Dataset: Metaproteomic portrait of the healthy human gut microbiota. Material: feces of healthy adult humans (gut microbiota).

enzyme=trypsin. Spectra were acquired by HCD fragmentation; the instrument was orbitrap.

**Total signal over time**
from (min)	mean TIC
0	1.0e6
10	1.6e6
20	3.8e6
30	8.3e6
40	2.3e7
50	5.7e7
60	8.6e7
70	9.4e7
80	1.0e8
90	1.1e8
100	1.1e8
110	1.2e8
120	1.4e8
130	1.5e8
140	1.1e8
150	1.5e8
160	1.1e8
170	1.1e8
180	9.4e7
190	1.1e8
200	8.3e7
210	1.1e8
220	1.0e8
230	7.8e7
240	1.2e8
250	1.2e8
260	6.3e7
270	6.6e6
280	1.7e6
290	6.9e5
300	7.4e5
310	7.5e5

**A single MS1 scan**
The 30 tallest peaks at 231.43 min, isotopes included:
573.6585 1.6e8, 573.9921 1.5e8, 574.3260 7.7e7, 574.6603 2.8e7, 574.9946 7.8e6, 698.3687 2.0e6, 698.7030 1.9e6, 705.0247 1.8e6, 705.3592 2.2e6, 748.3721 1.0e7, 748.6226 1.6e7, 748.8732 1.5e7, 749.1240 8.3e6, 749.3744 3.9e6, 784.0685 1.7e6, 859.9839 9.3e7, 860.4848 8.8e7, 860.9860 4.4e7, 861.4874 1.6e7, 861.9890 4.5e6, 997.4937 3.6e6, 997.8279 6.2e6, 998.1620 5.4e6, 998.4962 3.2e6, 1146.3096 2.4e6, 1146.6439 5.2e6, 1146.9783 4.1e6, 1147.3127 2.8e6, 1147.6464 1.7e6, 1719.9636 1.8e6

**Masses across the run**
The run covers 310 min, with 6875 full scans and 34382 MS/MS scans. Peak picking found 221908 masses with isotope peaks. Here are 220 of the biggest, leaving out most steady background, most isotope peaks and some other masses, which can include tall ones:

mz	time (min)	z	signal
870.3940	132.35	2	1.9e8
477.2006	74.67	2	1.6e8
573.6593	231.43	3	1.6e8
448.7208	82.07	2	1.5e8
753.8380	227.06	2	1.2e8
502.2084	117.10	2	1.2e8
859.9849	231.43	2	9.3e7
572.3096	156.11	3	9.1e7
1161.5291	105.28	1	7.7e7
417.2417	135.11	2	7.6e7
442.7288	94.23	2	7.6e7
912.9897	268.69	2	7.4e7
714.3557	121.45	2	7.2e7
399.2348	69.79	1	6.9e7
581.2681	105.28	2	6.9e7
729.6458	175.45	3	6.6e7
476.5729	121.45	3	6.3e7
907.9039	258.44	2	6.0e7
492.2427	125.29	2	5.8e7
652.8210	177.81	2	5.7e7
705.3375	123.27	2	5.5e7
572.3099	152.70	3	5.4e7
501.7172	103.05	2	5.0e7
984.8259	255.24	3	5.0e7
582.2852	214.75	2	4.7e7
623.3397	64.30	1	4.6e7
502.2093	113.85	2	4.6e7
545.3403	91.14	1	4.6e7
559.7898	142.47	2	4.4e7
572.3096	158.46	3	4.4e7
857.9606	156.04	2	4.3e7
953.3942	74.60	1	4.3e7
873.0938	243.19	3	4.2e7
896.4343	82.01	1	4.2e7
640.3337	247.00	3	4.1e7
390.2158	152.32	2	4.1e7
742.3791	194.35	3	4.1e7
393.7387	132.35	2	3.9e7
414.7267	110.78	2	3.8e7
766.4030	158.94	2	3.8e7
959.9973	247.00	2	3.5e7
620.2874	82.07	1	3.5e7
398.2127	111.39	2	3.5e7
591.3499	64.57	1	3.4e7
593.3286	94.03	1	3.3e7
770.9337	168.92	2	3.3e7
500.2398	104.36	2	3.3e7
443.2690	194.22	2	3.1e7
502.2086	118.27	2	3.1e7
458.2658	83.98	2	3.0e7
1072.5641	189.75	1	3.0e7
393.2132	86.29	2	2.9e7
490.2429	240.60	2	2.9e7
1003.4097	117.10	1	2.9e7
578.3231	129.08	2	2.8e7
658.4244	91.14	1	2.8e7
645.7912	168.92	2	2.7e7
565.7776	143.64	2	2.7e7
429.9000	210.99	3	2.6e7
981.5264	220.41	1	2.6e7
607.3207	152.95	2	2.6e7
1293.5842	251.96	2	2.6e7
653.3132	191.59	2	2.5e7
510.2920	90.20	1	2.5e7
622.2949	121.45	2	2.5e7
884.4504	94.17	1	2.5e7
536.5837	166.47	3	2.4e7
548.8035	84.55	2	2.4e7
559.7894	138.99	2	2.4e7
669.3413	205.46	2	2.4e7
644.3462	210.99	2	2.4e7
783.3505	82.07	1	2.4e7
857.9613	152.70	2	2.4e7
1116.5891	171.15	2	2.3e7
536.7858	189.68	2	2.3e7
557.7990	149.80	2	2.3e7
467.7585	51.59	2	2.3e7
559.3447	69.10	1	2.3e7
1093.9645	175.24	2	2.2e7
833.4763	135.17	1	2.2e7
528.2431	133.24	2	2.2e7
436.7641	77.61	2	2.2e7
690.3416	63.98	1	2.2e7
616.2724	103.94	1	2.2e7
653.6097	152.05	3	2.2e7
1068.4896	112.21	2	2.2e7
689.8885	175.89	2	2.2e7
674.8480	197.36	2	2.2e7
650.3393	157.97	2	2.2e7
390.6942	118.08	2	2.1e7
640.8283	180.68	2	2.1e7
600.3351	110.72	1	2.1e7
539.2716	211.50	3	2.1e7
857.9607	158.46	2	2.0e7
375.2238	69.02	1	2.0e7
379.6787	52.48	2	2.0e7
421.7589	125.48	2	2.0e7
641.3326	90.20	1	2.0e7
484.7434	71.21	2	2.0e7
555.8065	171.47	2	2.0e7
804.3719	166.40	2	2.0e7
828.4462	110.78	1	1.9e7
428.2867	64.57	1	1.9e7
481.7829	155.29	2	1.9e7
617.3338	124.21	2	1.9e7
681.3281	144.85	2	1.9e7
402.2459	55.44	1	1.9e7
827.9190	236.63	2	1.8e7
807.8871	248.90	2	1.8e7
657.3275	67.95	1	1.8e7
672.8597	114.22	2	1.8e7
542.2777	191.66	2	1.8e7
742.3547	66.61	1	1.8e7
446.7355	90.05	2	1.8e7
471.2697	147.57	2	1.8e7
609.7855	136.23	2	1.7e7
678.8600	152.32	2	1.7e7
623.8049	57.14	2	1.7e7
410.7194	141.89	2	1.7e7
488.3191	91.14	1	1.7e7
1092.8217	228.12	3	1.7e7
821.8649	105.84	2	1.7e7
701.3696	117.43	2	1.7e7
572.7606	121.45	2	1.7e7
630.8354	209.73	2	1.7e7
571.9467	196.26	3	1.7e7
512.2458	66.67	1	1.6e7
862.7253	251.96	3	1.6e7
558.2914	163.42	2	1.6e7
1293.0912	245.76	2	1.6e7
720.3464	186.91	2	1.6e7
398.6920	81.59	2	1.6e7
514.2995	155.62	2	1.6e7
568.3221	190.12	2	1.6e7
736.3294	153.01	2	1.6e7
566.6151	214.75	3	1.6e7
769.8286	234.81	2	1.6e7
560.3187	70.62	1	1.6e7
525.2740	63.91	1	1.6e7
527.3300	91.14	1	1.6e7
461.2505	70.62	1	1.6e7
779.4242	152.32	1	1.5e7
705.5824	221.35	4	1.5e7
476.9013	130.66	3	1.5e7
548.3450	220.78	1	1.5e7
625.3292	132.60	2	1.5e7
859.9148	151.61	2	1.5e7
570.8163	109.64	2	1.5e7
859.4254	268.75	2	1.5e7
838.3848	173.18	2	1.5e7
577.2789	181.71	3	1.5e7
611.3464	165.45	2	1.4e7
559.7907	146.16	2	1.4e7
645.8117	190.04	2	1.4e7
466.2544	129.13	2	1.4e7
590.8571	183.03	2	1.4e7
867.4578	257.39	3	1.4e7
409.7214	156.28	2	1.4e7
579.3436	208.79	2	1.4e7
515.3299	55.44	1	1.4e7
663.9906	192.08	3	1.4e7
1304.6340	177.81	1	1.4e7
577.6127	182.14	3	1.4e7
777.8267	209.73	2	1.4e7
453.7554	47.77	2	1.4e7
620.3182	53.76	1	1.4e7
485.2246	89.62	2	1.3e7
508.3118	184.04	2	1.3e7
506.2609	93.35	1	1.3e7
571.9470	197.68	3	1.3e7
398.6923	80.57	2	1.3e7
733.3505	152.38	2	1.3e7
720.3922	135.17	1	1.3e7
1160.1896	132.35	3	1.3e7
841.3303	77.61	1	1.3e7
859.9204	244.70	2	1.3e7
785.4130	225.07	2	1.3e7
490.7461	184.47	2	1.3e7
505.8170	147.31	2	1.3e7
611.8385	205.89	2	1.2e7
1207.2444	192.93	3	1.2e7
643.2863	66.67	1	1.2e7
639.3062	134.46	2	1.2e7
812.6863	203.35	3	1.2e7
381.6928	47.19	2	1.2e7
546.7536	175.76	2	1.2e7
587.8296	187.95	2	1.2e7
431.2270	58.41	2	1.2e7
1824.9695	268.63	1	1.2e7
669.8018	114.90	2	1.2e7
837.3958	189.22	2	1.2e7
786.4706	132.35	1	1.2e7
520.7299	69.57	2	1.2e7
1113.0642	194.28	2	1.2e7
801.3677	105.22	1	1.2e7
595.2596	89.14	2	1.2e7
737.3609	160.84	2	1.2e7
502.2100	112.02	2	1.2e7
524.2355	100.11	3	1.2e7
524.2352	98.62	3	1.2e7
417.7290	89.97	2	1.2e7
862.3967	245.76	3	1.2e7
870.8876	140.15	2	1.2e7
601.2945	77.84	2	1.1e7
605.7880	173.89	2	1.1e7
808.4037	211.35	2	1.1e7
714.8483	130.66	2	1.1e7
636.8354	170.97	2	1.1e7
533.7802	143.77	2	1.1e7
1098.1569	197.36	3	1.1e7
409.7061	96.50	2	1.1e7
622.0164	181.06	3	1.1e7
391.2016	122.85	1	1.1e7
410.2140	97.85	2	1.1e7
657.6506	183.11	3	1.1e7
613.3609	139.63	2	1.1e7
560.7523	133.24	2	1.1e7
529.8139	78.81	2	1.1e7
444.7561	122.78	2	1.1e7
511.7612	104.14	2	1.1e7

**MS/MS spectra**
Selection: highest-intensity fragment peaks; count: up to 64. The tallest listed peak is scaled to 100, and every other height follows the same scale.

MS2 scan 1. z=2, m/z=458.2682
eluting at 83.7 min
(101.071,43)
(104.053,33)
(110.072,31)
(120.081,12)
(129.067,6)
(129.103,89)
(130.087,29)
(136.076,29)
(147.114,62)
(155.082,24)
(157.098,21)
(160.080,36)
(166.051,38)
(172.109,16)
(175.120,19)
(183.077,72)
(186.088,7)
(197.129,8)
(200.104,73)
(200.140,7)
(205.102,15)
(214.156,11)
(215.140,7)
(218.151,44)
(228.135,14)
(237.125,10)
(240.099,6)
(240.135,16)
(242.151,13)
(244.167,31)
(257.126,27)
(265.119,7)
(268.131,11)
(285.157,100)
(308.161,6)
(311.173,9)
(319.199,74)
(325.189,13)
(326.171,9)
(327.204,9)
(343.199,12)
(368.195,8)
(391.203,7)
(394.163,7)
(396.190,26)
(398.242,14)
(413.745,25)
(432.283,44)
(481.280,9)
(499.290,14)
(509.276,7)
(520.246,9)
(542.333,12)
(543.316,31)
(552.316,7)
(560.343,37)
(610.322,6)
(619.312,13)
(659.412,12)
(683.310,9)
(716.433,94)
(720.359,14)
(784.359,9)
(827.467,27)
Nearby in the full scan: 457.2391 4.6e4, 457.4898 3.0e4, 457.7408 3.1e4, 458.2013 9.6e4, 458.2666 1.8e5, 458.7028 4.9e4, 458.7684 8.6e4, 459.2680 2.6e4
Peak labels: 147.11 y1; 218.15 y2; 319.20 y3; 432.28 y4; 560.34 y5; 659.41 y6; 716.43 y7; 200.10 b2; 257.13 b3; 129.10 y1-H2O; 130.09 y1-NH3; 200.14 y2-H2O; 542.33 y5-H2O; 543.32 y5-NH3; 827.47 y8-NH3; 413.75 y8-H2O(2+); 183.08 b2-NH3; 240.10 b3-NH3; 172.11 a2; 157.10 internal GV; 186.09 internal QG; 197.13 internal LT-H2O; 214.16 internal QL-CO; 215.14 internal LT; 228.14 internal VQ; 242.15 internal QL; 285.16 internal QGV; 325.19 internal QLT-H2O; 343.20 internal QLT; 398.24 internal GVQL; 101.07 immonium Q
Interpretation: AQGVQLTAK
Assignment confidence: confident, 99%

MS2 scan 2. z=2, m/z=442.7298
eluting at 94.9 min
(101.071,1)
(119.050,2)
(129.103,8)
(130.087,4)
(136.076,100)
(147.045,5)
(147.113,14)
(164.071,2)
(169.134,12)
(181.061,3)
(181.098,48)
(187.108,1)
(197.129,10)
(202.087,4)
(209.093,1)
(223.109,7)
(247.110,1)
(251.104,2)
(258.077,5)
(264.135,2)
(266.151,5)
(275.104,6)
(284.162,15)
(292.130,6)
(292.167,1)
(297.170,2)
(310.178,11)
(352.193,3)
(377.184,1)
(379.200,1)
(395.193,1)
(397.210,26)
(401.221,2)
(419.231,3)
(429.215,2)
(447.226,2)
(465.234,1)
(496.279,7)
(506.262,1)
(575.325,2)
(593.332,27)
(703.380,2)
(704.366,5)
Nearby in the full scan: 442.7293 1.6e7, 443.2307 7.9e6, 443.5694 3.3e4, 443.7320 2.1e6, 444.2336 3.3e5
Peak labels: 147.11 y1; 310.18 y2; 397.21 y3; 496.28 y4; 593.33 y5; 297.17 y5(2+); 292.13 b2; 129.10 y1-H2O; 130.09 y1-NH3; 292.17 y2-H2O; 379.20 y3-H2O; 575.33 y5-H2O; 703.38 y6-H2O; 704.37 y6-NH3; 352.19 y6-H2O(2+); 275.10 b2-NH3; 264.14 a2; 169.13 internal PV-CO; 187.11 internal VS; 197.13 internal PV; 223.11 internal SY-CO; 251.10 internal SY; 266.15 internal PVS-H2O; 284.16 internal PVS; 447.23 internal PVSY; 101.07 immonium Q; 136.08 immonium Y
Interpretation: YQPVSYK
Assignment confidence: confident, 99%

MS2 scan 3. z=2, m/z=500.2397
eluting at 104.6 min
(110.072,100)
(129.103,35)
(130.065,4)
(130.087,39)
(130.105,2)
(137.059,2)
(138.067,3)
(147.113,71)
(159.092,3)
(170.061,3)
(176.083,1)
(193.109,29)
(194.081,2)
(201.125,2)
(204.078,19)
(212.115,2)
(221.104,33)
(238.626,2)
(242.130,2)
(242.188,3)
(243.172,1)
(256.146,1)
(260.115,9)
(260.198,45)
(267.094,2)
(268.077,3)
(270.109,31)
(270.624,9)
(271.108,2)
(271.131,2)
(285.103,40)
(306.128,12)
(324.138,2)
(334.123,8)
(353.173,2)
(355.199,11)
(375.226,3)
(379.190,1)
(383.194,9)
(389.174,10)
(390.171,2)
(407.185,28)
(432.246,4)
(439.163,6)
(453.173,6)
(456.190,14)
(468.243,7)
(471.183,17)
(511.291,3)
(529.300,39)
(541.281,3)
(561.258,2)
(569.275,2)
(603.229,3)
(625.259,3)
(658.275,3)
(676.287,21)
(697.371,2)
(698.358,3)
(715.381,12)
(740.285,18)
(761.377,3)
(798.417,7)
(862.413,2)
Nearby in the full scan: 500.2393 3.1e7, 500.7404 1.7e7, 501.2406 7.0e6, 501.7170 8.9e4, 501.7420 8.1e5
Peak labels: 147.11 y1; 260.20 y2; 375.23 y3; 432.25 y4; 529.30 y5; 715.38 y6; 862.41 y7; 285.10 b2; 471.18 b3; 625.26 b5; 740.29 b6; 129.10 y1-H2O; 130.09 y1-NH3; 242.19 y2-H2O; 243.17 y2-NH3; 511.29 y5-H2O; 256.15 y5-H2O(2+); 697.37 y6-H2O; 698.36 y6-NH3; 798.42 y7-CH4SO; 221.10 b2-CH4SO; 267.09 b2-H2O; 407.19 b3-CH4SO; 453.17 b3-H2O; 561.26 b5-CH4SO; 676.29 b6-CH4SO; 468.24 precursor-CH4SO(2+); 270.11 internal PGD; 306.13 internal M(+15.99)W-CO; 334.12 internal M(+15.99)W; 383.19 internal PGDI; 456.19 internal WPGD; 110.07 immonium H; 159.09 immonium W; 130.11 y1-H2O+i
Interpretation: HM(+15.99)WPGDIK
Assignment confidence: confident, 99%

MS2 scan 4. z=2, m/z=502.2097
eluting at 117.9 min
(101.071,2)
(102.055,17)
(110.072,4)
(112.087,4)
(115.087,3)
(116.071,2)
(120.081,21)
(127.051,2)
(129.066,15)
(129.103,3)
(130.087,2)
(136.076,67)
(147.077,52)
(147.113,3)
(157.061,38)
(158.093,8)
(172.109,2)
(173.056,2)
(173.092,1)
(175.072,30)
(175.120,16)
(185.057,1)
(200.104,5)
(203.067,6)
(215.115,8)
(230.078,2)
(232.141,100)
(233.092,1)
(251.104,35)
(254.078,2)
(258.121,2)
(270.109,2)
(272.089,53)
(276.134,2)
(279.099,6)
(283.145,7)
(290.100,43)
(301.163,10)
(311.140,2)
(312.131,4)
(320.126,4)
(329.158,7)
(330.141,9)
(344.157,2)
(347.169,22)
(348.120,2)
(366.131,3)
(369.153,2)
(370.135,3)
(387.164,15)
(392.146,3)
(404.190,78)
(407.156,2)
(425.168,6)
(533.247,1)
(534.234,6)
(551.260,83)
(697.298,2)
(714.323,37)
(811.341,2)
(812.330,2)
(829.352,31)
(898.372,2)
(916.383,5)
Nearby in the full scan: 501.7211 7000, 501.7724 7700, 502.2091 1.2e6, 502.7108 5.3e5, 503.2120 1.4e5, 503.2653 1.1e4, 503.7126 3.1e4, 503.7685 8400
Peak labels: 175.12 y1; 232.14 y2; 347.17 y3; 404.19 y4; 551.26 y5; 276.13 y5(2+); 714.32 y6; 829.35 y7; 916.38 y8; 175.07 b2; 290.10 b3; 158.09 y1-NH3; 215.12 y2-NH3; 329.16 y3-H2O; 330.14 y3-NH3; 387.16 y4-NH3; 534.23 y5-NH3; 697.30 y6-NH3; 811.34 y7-H2O; 812.33 y7-NH3; 898.37 y8-H2O; 157.06 b2-H2O; 272.09 b3-H2O; 147.08 a2; 173.06 internal GN(+0.98); 185.06 internal SD-H2O; 203.07 internal SD; 230.08 internal GN(+0.98)G; 251.10 internal DY-CO; 279.10 internal DY; 283.15 internal YF-CO; 311.14 internal YF; 320.13 internal FGN(+0.98); 348.12 internal SDY-H2O; 366.13 internal SDY; 112.09 immonium R-NH3; 120.08 immonium F; 136.08 immonium Y
Interpretation: SSDYFGN(+0.98)GR
Assignment confidence: confident, 99%

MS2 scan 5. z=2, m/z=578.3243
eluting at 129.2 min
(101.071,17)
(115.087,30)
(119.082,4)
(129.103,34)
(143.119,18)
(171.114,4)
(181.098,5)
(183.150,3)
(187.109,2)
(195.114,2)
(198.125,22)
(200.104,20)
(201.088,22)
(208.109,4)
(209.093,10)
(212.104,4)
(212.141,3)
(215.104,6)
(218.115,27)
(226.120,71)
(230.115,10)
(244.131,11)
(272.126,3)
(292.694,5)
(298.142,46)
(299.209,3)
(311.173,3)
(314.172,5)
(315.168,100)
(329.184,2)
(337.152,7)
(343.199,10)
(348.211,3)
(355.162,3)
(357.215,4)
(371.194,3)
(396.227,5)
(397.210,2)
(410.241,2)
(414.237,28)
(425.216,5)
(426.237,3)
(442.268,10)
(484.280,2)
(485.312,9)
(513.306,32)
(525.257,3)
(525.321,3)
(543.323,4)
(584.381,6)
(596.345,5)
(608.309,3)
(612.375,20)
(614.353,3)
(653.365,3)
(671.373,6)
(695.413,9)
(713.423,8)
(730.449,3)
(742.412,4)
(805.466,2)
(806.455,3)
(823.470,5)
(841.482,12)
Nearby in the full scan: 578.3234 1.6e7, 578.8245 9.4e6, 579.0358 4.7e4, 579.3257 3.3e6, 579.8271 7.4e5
Peak labels: 218.12 y2; 315.17 y3; 742.41 y7; 171.11 b2; 299.21 b3; 414.24 b4; 513.31 b5; 612.38 b6; 713.42 b7; 357.22 b7(2+); 841.48 b8; 200.10 y2-H2O; 201.09 y2-NH3; 298.14 y3-NH3; 425.22 y4-H2O; 396.23 b4-H2O; 397.21 b4-NH3; 695.41 b7-H2O; 348.21 b7-H2O(2+); 823.47 b8-H2O; 143.12 a2; 485.31 a5; 584.38 a6; 187.11 internal DV-CO; 198.13 internal QP-CO; 212.10 internal TQ-H2O; 215.10 internal DV; 226.12 internal QP; 230.12 internal TQ; 244.13 internal KD; 311.17 internal VTQ-H2O; 314.17 internal DVV; 329.18 internal VTQ; 343.20 internal KDV; 426.24 internal VTQP; 442.27 internal KDVV; 101.07 immonium Q
Interpretation: GIKDVVTQPQA
Assignment confidence: confident, 99%

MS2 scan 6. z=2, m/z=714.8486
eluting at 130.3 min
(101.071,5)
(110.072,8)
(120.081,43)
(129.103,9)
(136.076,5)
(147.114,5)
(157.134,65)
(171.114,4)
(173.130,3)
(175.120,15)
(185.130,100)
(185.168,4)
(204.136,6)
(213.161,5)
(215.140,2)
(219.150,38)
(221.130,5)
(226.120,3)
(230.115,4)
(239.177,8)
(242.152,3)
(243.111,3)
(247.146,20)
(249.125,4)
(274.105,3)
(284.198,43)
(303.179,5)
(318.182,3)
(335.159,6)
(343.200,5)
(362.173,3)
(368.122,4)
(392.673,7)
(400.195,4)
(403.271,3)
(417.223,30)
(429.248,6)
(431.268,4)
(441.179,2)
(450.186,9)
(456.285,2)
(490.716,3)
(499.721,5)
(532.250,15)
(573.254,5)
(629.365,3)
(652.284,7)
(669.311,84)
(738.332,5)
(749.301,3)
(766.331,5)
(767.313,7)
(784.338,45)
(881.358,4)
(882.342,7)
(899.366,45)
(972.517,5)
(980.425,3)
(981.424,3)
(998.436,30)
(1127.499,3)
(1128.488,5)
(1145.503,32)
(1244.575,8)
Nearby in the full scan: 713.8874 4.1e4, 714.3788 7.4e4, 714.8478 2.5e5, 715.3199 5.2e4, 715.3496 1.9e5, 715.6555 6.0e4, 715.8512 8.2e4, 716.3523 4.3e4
Peak labels: 175.12 y1; 303.18 y2; 417.22 y3; 532.25 y4; 669.31 y5; 784.34 y6; 392.67 y6(2+); 899.37 y7; 450.19 y7(2+); 998.44 y8; 499.72 y8(2+); 1145.50 y9; 573.25 y9(2+); 1244.58 y10; 185.13 b2; 284.20 b3; 431.27 b4; 400.20 y3-NH3; 652.28 y5-NH3; 766.33 y6-H2O; 767.31 y6-NH3; 881.36 y7-H2O; 882.34 y7-NH3; 441.18 y7-H2O(2+); 980.43 y8-H2O; 490.72 y8-H2O(2+); 1127.50 y9-H2O; 1128.49 y9-NH3; 157.13 a2; 403.27 a4; 185.17 internal LV-CO; 213.16 internal LV; 219.15 internal VF-CO; 243.11 internal NQ; 247.15 internal VF; 362.17 internal FVD; 368.12 internal DN(+0.98)H; 101.07 immonium Q; 110.07 immonium H; 120.08 immonium F; 981.42 y8-H2O+i
Interpretation: ALVFVDN(+0.98)HDNQR
Assignment confidence: confident, 99%

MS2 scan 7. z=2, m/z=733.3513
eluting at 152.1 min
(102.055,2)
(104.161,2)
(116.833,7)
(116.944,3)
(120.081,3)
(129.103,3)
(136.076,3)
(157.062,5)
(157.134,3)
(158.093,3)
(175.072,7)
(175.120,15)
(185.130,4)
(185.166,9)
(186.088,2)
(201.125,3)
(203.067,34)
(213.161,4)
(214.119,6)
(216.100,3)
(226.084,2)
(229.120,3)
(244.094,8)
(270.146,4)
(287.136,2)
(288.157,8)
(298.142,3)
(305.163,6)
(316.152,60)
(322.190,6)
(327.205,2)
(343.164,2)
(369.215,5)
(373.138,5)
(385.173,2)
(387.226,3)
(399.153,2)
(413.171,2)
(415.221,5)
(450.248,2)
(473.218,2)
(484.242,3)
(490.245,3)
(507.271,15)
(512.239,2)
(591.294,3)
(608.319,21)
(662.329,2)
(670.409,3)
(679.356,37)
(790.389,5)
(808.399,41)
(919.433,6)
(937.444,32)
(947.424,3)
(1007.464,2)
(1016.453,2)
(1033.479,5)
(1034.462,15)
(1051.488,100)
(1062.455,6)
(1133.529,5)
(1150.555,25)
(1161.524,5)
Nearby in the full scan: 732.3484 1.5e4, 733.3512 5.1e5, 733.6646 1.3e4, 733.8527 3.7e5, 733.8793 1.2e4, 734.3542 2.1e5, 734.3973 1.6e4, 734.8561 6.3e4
Peak labels: 175.12 y1; 322.19 y2; 450.25 y3; 507.27 y4; 608.32 y5; 679.36 y6; 808.40 y7; 937.44 y8; 1051.49 y9; 1150.56 y10; 203.07 b2; 316.15 b3; 415.22 b4; 1016.45 b10; 158.09 y1-NH3; 305.16 y2-NH3; 490.25 y4-NH3; 591.29 y5-NH3; 662.33 y6-NH3; 790.39 y7-H2O; 919.43 y8-H2O; 1033.48 y9-H2O; 1034.46 y9-NH3; 1133.53 y10-NH3; 298.14 b3-H2O; 512.24 b5-NH3; 175.07 a2; 288.16 a3; 387.23 a4; 185.17 internal LV-CO; 186.09 internal GQ; 201.13 internal DL-CO; 213.16 internal LV; 214.12 internal VN; 216.10 internal NE-CO; 226.08 internal NE-H2O; 229.12 internal DL; 244.09 internal NE; 287.14 internal TGQ; 327.21 internal LVN; 343.16 internal VNE; 373.14 internal NEE; 102.06 immonium E; 120.08 immonium F
Interpretation: SDLVNEEATGQFR
Assignment confidence: confident, 99%

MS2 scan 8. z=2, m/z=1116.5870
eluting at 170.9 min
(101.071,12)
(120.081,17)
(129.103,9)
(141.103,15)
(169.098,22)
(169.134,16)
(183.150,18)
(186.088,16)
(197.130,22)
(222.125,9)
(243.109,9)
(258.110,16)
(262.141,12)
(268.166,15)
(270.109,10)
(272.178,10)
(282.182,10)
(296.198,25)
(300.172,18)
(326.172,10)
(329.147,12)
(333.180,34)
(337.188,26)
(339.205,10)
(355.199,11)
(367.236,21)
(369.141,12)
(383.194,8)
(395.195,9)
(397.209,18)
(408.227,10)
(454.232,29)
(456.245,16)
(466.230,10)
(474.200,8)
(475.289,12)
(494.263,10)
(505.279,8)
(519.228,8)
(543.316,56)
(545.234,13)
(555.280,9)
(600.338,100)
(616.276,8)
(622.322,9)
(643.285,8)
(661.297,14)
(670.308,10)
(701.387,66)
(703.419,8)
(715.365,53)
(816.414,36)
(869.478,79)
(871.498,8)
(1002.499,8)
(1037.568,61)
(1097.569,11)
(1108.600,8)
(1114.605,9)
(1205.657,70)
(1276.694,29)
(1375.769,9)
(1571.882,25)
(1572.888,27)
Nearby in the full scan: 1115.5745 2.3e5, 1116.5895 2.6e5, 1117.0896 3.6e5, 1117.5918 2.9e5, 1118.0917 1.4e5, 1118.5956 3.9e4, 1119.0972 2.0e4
Peak labels: 475.29 y4; 701.39 y6; 869.48 y8; 1037.57 y10; 1108.60 y11; 1205.66 y12; 1276.69 y13; 1375.77 y14; 1571.88 y16; 661.30 b7; 129.10 y1-H2O; 643.29 b7-H2O; 243.11 internal GQG; 258.11 internal GEA; 268.17 internal APV; 296.20 internal PVV; 326.17 internal PEV; 329.15 internal GEAA; 337.19 internal APAP; 339.21 internal AAPV; 367.24 internal APVV; 395.20 internal PAPE; 397.21 internal APEV; 454.23 internal PEVQ; 494.26 internal PAPEV; 505.28 internal PAPAPA; 555.28 internal PEVQT; 622.32 internal PAPEVQ; 101.07 immonium Q; 120.08 immonium F; 1572.89 y16+i
Interpretation: FGQGEAAPVVAPAPAPAPEVQTK
Assignment confidence: fairly confident, 90%

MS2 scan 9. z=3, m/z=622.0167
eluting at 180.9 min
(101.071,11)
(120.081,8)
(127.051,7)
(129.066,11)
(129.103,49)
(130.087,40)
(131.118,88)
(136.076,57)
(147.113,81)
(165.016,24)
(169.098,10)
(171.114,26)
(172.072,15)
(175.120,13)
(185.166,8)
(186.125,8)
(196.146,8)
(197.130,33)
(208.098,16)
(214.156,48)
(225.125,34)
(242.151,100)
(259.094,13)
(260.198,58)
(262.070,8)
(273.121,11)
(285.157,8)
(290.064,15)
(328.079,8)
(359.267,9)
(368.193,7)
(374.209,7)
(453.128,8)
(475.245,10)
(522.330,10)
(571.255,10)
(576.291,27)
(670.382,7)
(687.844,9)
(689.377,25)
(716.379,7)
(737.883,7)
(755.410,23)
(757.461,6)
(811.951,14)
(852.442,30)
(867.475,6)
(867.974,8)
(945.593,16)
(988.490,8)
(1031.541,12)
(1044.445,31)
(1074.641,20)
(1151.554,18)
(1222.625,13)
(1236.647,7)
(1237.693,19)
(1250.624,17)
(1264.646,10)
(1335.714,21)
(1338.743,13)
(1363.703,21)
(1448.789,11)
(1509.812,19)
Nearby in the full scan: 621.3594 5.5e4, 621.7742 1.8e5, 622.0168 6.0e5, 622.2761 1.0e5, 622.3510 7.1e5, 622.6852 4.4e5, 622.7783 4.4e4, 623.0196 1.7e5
Peak labels: 147.11 y1; 260.20 y2; 359.27 y3; 522.33 y4; 945.59 y8; 1074.64 y9; 1237.69 y10; 1338.74 y11; 1509.81 y13; 755.41 y13(2+); 811.95 y14(2+); 242.15 b2; 129.10 y1-H2O; 130.09 y1-NH3; 867.48 y15-NH3(2+); 225.13 b2-NH3; 214.16 a2; 171.11 internal IG; 172.07 internal GN; 273.12 internal GNT; 285.16 internal IGN; 374.21 internal PIY; 101.07 immonium Q; 136.08 immonium Y; 867.97 y15-NH3(2+)+i
Interpretation: IQIGNTYEGRPIYVLK
Assignment confidence: confident, 99%

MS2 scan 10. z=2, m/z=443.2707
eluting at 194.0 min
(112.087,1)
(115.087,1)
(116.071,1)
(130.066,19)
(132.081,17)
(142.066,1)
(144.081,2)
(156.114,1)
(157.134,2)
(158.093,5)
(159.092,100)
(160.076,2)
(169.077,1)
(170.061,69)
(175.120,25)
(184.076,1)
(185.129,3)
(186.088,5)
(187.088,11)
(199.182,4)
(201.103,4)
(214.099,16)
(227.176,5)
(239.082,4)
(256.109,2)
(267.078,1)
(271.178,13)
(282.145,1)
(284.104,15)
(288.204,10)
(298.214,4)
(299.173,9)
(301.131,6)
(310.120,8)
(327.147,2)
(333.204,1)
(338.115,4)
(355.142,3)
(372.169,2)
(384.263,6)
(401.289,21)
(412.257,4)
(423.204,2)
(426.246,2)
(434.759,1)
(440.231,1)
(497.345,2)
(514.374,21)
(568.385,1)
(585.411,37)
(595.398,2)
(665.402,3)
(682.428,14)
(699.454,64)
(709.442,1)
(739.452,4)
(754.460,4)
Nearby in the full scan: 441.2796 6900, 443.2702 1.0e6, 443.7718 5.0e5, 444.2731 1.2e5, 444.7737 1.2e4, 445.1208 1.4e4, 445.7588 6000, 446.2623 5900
Peak labels: 175.12 y1; 288.20 y2; 401.29 y3; 514.37 y4; 585.41 y5; 699.45 y6; 301.13 b2; 372.17 b3; 158.09 y1-NH3; 271.18 y2-NH3; 384.26 y3-NH3; 497.35 y4-NH3; 568.39 y5-NH3; 682.43 y6-NH3; 284.10 b2-NH3; 355.14 b3-NH3; 434.76 precursor-NH3(2+); 157.13 internal AL-CO; 185.13 internal AL; 186.09 internal NA; 199.18 internal LL-CO; 227.18 internal LL; 298.21 internal ALL; 299.17 internal NAL; 412.26 internal NALL; 112.09 immonium R-NH3; 159.09 immonium W
Interpretation: WNALLLR
Assignment confidence: confident, 99%

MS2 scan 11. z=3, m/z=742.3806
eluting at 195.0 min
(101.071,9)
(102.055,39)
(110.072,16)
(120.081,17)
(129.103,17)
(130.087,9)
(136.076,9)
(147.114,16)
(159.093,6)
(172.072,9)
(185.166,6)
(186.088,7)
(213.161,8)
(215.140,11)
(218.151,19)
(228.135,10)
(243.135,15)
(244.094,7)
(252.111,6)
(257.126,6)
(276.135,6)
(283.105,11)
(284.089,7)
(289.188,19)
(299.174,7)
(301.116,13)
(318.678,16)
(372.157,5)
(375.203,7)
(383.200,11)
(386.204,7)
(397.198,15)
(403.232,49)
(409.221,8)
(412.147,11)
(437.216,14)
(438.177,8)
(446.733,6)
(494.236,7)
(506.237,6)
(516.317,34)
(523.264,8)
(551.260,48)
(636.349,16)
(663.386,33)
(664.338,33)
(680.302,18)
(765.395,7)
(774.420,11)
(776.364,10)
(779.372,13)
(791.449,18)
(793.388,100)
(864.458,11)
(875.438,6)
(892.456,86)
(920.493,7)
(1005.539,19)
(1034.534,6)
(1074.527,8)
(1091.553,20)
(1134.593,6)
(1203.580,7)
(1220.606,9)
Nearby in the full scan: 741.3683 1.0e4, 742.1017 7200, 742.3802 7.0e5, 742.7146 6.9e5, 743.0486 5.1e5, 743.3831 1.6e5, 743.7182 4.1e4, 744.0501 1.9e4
Peak labels: 147.11 y1; 218.15 y2; 289.19 y3; 403.23 y4; 516.32 y5; 663.39 y6; 791.45 y7; 920.49 y8; 1034.53 y9; 1091.55 y10; 1220.61 y11; 437.22 b4; 551.26 b5; 276.14 b5(2+); 793.39 b7; 397.20 b7(2+); 892.46 b8; 446.73 b8(2+); 1005.54 b9; 1134.59 b10; 129.10 y1-H2O; 130.09 y1-NH3; 386.20 y4-NH3; 774.42 y7-NH3; 1074.53 y10-NH3; 1203.58 y11-NH3; 776.36 b7-NH3; 875.44 b8-NH3; 409.22 a4; 523.26 a5; 765.40 a7; 864.46 a8; 172.07 internal GN; 185.17 internal VL-CO; 186.09 internal NA; 213.16 internal VL; 215.14 internal IE-CO; 228.14 internal NI; 243.14 internal IE; 244.09 internal NE; 252.11 internal HN; 257.13 internal NAA; 283.11 internal EGN-H2O; 299.17 internal INA; 301.12 internal EGN; 375.20 internal FIN; 438.18 internal GEHN; 494.24 internal EHNI; 101.07 immonium Q; 102.06 immonium E; 110.07 immonium H; 120.08 immonium F
Interpretation: LGEHNIEVLEGNEQFINAAK
Assignment confidence: confident, 99%

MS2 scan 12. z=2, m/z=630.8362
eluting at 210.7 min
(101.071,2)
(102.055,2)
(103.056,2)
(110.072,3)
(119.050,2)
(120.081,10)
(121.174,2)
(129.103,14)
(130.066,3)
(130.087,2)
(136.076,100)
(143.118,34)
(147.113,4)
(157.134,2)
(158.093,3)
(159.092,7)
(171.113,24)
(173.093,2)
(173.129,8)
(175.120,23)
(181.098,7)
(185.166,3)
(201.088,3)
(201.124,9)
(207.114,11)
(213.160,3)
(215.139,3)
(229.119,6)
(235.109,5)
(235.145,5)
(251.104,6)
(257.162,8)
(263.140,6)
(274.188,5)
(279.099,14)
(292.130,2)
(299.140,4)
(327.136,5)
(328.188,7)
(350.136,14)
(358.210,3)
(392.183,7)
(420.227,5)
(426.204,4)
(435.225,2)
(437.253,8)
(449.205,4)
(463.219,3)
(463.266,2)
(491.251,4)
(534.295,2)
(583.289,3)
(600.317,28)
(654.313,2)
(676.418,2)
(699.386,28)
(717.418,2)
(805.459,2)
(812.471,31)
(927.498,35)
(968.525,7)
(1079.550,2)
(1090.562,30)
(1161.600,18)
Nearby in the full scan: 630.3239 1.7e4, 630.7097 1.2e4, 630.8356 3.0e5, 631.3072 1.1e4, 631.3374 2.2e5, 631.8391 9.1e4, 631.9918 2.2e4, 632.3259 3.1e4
Peak labels: 175.12 y1; 274.19 y2; 437.25 y3; 600.32 y4; 699.39 y5; 812.47 y6; 927.50 y7; 1090.56 y8; 1161.60 y9; 171.11 b2; 449.21 b4; 158.09 y1-NH3; 257.16 y2-NH3; 420.23 y3-NH3; 583.29 y4-NH3; 143.12 a2; 185.17 internal LV-CO; 201.12 internal DL-CO; 207.11 internal AY-CO; 213.16 internal LV; 229.12 internal DL; 235.11 internal AY; 235.15 internal VY-CO; 251.10 internal YD-CO; 263.14 internal VY; 279.10 internal YD; 299.14 internal YY-CO; 327.14 internal YY; 328.19 internal DLV; 350.14 internal AYD; 392.18 internal YDL; 426.20 internal VYY; 463.22 internal AYDL; 491.25 internal YDLV; 136.08 immonium Y
Interpretation: VAYDLVYYVR
Assignment confidence: confident, 99%

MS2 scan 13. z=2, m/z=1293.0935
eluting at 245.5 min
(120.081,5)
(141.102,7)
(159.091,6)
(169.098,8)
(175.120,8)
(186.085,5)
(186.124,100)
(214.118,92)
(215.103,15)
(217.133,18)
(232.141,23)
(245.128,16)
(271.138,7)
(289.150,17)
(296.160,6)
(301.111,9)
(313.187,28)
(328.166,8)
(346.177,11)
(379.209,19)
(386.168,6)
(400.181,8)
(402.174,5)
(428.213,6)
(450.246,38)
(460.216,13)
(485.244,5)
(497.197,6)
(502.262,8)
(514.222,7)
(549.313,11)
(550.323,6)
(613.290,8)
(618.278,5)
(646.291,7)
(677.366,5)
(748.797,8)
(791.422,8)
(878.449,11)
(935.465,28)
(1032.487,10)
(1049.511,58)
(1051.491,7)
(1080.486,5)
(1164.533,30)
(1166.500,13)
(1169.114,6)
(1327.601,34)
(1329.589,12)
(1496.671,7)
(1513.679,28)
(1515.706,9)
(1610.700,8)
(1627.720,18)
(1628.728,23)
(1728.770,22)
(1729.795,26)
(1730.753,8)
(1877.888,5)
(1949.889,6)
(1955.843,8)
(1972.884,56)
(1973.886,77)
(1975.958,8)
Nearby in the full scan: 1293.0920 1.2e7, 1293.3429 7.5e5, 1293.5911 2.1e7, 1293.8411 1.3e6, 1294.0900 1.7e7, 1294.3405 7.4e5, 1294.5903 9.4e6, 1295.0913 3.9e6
Peak labels: 175.12 y1; 232.14 y2; 379.21 y3; 450.25 y4; 549.31 y5; 677.37 y6; 791.42 y7; 878.45 y8; 935.47 y9; 1049.51 y10; 1164.53 y11; 1327.60 y12; 1513.68 y13; 1627.72 y14; 1728.77 y15; 1972.88 y17; 214.12 b2; 313.19 b3; 428.21 b4; 613.29 b6; 1032.49 y10-NH3; 1496.67 y13-NH3; 1610.70 y14-NH3; 1955.84 y17-NH3; 296.16 b3-NH3; 186.12 a2; 186.09 internal GQ; 215.10 internal VD; 217.13 internal PF-CO; 245.13 internal PF; 301.11 internal DGQ; 328.17 internal PFT-H2O; 346.18 internal PFT; 400.18 internal VDGQ; 402.17 internal TNW; 460.22 internal PFTN; 120.08 immonium F; 159.09 immonium W; 1628.73 y14+i; 1973.89 y17+i
Interpretation: NVVDGQPFTNWYDNGSNQVAFGR
Assignment confidence: confident, 99%

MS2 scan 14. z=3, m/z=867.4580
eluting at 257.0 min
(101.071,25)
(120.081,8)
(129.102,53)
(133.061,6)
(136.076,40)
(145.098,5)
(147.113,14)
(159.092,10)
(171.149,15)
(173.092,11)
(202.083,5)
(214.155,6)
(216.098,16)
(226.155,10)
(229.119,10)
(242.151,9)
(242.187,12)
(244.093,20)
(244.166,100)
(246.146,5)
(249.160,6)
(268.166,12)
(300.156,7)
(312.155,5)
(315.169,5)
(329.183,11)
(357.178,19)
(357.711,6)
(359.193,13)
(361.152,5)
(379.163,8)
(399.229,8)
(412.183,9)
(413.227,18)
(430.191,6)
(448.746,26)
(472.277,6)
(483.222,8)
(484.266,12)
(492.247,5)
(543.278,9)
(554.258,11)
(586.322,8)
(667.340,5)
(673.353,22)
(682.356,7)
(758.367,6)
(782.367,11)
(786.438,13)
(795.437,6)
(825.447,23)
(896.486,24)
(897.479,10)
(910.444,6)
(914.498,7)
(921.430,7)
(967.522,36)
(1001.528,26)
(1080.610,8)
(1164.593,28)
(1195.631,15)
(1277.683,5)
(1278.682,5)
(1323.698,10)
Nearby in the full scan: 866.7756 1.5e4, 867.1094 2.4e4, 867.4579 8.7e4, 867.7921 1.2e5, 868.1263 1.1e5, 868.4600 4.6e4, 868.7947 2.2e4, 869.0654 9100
Peak labels: 147.11 y1; 244.17 y2; 359.19 y3; 472.28 y4; 586.32 y5; 673.35 y6; 786.44 y7; 914.50 y8; 1001.53 y9; 1164.59 y10; 1277.68 y11; 173.09 b2; 825.45 b8; 413.23 b8(2+); 896.49 b9; 448.75 b9(2+); 967.52 b10; 484.27 b10(2+); 1080.61 b11; 1195.63 b12; 1323.70 b13; 129.10 y1-H2O; 226.16 y2-H2O; 268.17 b3-H2O; 145.10 a2; 202.08 internal SN; 214.16 internal QL-CO; 216.10 internal SQ; 229.12 internal LD; 242.15 internal QL; 242.19 internal LK; 244.09 internal DQ; 300.16 internal ALD; 315.17 internal LSN; 329.18 internal SQL; 357.18 internal LDQ; 361.15 internal YSQ-H2O; 379.16 internal YSQ; 412.18 internal PEGQ; 430.19 internal SNLD; 483.22 internal PEGQA; 492.25 internal QLYS; 554.26 internal PEGQAA; 101.07 immonium Q; 136.08 immonium Y; 1278.68 y11+i
Interpretation: ATLKPEGQAALDQLYSQLSNLDPK
Assignment confidence: confident, 99%

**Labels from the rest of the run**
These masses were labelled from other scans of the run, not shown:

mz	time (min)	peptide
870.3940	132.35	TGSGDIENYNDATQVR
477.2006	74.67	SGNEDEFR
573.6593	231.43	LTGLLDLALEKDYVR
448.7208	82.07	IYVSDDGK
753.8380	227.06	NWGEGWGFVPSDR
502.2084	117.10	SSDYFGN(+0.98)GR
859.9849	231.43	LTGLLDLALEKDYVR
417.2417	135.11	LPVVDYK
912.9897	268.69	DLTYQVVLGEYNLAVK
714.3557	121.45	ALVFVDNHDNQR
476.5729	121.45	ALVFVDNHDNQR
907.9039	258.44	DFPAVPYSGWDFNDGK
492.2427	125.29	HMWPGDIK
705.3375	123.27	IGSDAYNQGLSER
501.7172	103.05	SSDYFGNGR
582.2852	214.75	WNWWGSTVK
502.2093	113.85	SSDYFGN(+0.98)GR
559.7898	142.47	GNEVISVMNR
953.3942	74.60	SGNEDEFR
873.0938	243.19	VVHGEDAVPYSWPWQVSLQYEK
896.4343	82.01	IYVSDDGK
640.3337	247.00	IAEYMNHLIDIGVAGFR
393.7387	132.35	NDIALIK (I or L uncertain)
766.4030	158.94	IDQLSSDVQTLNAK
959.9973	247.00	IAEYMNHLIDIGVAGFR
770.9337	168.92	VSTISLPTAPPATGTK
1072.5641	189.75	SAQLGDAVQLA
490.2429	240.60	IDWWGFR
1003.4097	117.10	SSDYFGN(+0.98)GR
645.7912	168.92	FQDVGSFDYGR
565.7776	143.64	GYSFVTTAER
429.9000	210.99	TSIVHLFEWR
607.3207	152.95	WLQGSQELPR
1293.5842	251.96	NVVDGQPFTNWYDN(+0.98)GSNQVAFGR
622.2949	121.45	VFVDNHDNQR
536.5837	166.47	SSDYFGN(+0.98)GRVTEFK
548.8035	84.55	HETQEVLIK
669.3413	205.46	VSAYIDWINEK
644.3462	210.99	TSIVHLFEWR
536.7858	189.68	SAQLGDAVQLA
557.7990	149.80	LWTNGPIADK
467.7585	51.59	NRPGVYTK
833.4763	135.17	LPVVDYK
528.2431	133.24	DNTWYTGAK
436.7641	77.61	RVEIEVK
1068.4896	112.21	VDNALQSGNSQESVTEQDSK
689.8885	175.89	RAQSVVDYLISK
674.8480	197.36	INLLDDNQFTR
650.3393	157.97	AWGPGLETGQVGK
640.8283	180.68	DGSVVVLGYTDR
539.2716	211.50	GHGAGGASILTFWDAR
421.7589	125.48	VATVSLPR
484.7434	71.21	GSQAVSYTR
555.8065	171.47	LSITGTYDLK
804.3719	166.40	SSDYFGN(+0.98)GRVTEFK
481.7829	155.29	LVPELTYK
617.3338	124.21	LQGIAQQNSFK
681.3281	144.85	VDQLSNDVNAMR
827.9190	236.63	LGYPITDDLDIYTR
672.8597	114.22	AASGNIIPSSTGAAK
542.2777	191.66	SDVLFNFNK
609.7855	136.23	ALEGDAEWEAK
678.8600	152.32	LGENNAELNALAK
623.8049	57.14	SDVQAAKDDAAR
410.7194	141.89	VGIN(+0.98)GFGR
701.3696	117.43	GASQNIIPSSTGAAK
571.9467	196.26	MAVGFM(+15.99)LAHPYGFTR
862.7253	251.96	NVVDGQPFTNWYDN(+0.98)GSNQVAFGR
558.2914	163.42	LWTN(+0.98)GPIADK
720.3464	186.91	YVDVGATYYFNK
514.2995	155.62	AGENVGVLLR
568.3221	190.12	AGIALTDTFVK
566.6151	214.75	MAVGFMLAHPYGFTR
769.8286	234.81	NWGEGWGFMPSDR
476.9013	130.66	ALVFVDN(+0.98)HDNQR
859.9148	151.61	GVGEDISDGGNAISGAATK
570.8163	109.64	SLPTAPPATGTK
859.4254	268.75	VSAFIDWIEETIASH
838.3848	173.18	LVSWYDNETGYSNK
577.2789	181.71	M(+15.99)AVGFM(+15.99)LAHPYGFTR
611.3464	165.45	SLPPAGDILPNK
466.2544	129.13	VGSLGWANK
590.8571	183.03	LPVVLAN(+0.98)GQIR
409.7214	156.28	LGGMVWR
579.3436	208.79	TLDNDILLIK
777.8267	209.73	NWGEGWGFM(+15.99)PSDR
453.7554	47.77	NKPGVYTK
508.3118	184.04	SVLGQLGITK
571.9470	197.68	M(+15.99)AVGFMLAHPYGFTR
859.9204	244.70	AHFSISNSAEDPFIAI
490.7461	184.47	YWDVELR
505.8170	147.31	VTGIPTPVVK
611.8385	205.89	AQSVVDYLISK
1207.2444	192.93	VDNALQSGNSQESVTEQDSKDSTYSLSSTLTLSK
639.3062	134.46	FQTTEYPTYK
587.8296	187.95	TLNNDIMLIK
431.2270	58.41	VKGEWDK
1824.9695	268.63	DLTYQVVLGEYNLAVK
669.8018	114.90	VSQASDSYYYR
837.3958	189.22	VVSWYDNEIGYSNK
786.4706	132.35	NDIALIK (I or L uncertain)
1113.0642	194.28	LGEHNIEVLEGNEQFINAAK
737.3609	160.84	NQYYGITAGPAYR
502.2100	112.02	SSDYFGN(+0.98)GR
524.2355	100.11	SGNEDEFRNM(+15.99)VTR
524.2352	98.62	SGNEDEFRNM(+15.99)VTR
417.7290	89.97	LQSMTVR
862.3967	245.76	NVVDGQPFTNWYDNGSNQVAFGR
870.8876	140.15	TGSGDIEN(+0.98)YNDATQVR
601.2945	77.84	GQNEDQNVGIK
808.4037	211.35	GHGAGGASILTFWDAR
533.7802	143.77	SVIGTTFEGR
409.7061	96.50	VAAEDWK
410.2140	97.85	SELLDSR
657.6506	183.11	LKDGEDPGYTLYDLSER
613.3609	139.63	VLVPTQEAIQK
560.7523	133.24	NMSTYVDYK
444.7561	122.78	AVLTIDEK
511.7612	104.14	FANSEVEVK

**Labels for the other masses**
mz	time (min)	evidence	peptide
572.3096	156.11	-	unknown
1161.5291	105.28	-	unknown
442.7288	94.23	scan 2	YQPVSYK
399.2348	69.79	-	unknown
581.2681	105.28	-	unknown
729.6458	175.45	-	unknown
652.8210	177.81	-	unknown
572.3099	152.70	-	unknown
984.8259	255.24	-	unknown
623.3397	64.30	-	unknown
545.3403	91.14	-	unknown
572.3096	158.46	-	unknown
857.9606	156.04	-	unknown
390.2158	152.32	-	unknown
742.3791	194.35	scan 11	LGEHNIEVLEGNEQFINAAK
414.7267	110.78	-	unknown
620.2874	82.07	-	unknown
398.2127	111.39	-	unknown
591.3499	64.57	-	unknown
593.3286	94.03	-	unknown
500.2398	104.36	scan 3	HM(+15.99)WPGDIK
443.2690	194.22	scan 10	WNALLLR
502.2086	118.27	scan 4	SSDYFGN(+0.98)GR
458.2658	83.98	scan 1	AQGVQLTAK
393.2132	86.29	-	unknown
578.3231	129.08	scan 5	GIKDVVTQPQA
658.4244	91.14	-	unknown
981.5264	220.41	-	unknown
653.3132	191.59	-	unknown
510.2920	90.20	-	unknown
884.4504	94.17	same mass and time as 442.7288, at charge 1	YQPVSYK
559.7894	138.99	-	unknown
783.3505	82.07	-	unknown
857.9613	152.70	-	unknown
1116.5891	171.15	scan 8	FGQGEAAPVVAPAPAPAPEVQTK
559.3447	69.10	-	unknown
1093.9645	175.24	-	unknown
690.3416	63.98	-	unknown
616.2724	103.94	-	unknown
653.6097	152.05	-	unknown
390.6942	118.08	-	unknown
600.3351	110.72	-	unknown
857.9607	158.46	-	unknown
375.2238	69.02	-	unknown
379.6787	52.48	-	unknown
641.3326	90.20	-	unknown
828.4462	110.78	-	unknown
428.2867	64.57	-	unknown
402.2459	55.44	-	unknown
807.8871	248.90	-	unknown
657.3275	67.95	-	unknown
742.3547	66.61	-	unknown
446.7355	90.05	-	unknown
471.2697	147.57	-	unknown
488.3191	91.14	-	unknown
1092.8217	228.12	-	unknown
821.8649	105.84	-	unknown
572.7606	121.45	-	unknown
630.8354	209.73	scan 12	VAYDLVYYVR
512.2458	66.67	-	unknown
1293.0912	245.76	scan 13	NVVDGQPFTNWYDNGSNQVAFGR
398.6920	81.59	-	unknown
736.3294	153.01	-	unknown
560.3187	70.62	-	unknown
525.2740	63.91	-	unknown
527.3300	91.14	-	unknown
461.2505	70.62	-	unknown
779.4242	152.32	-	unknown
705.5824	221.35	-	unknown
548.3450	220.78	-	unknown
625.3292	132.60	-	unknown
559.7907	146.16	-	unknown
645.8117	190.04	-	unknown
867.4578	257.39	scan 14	ATLKPEGQAALDQLYSQLSNLDPK
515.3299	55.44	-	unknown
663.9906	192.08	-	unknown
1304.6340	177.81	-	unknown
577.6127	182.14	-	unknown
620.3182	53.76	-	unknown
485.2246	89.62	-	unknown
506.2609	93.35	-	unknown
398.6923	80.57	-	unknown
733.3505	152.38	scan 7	SDLVNEEATGQFR
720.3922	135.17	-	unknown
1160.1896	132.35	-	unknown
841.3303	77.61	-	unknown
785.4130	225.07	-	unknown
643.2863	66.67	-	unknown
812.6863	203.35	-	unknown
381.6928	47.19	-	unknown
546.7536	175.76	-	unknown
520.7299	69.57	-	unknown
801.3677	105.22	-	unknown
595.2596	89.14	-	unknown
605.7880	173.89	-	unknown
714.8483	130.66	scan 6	ALVFVDN(+0.98)HDNQR
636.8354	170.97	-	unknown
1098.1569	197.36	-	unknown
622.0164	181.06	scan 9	IQIGNTYEGRPIYVLK
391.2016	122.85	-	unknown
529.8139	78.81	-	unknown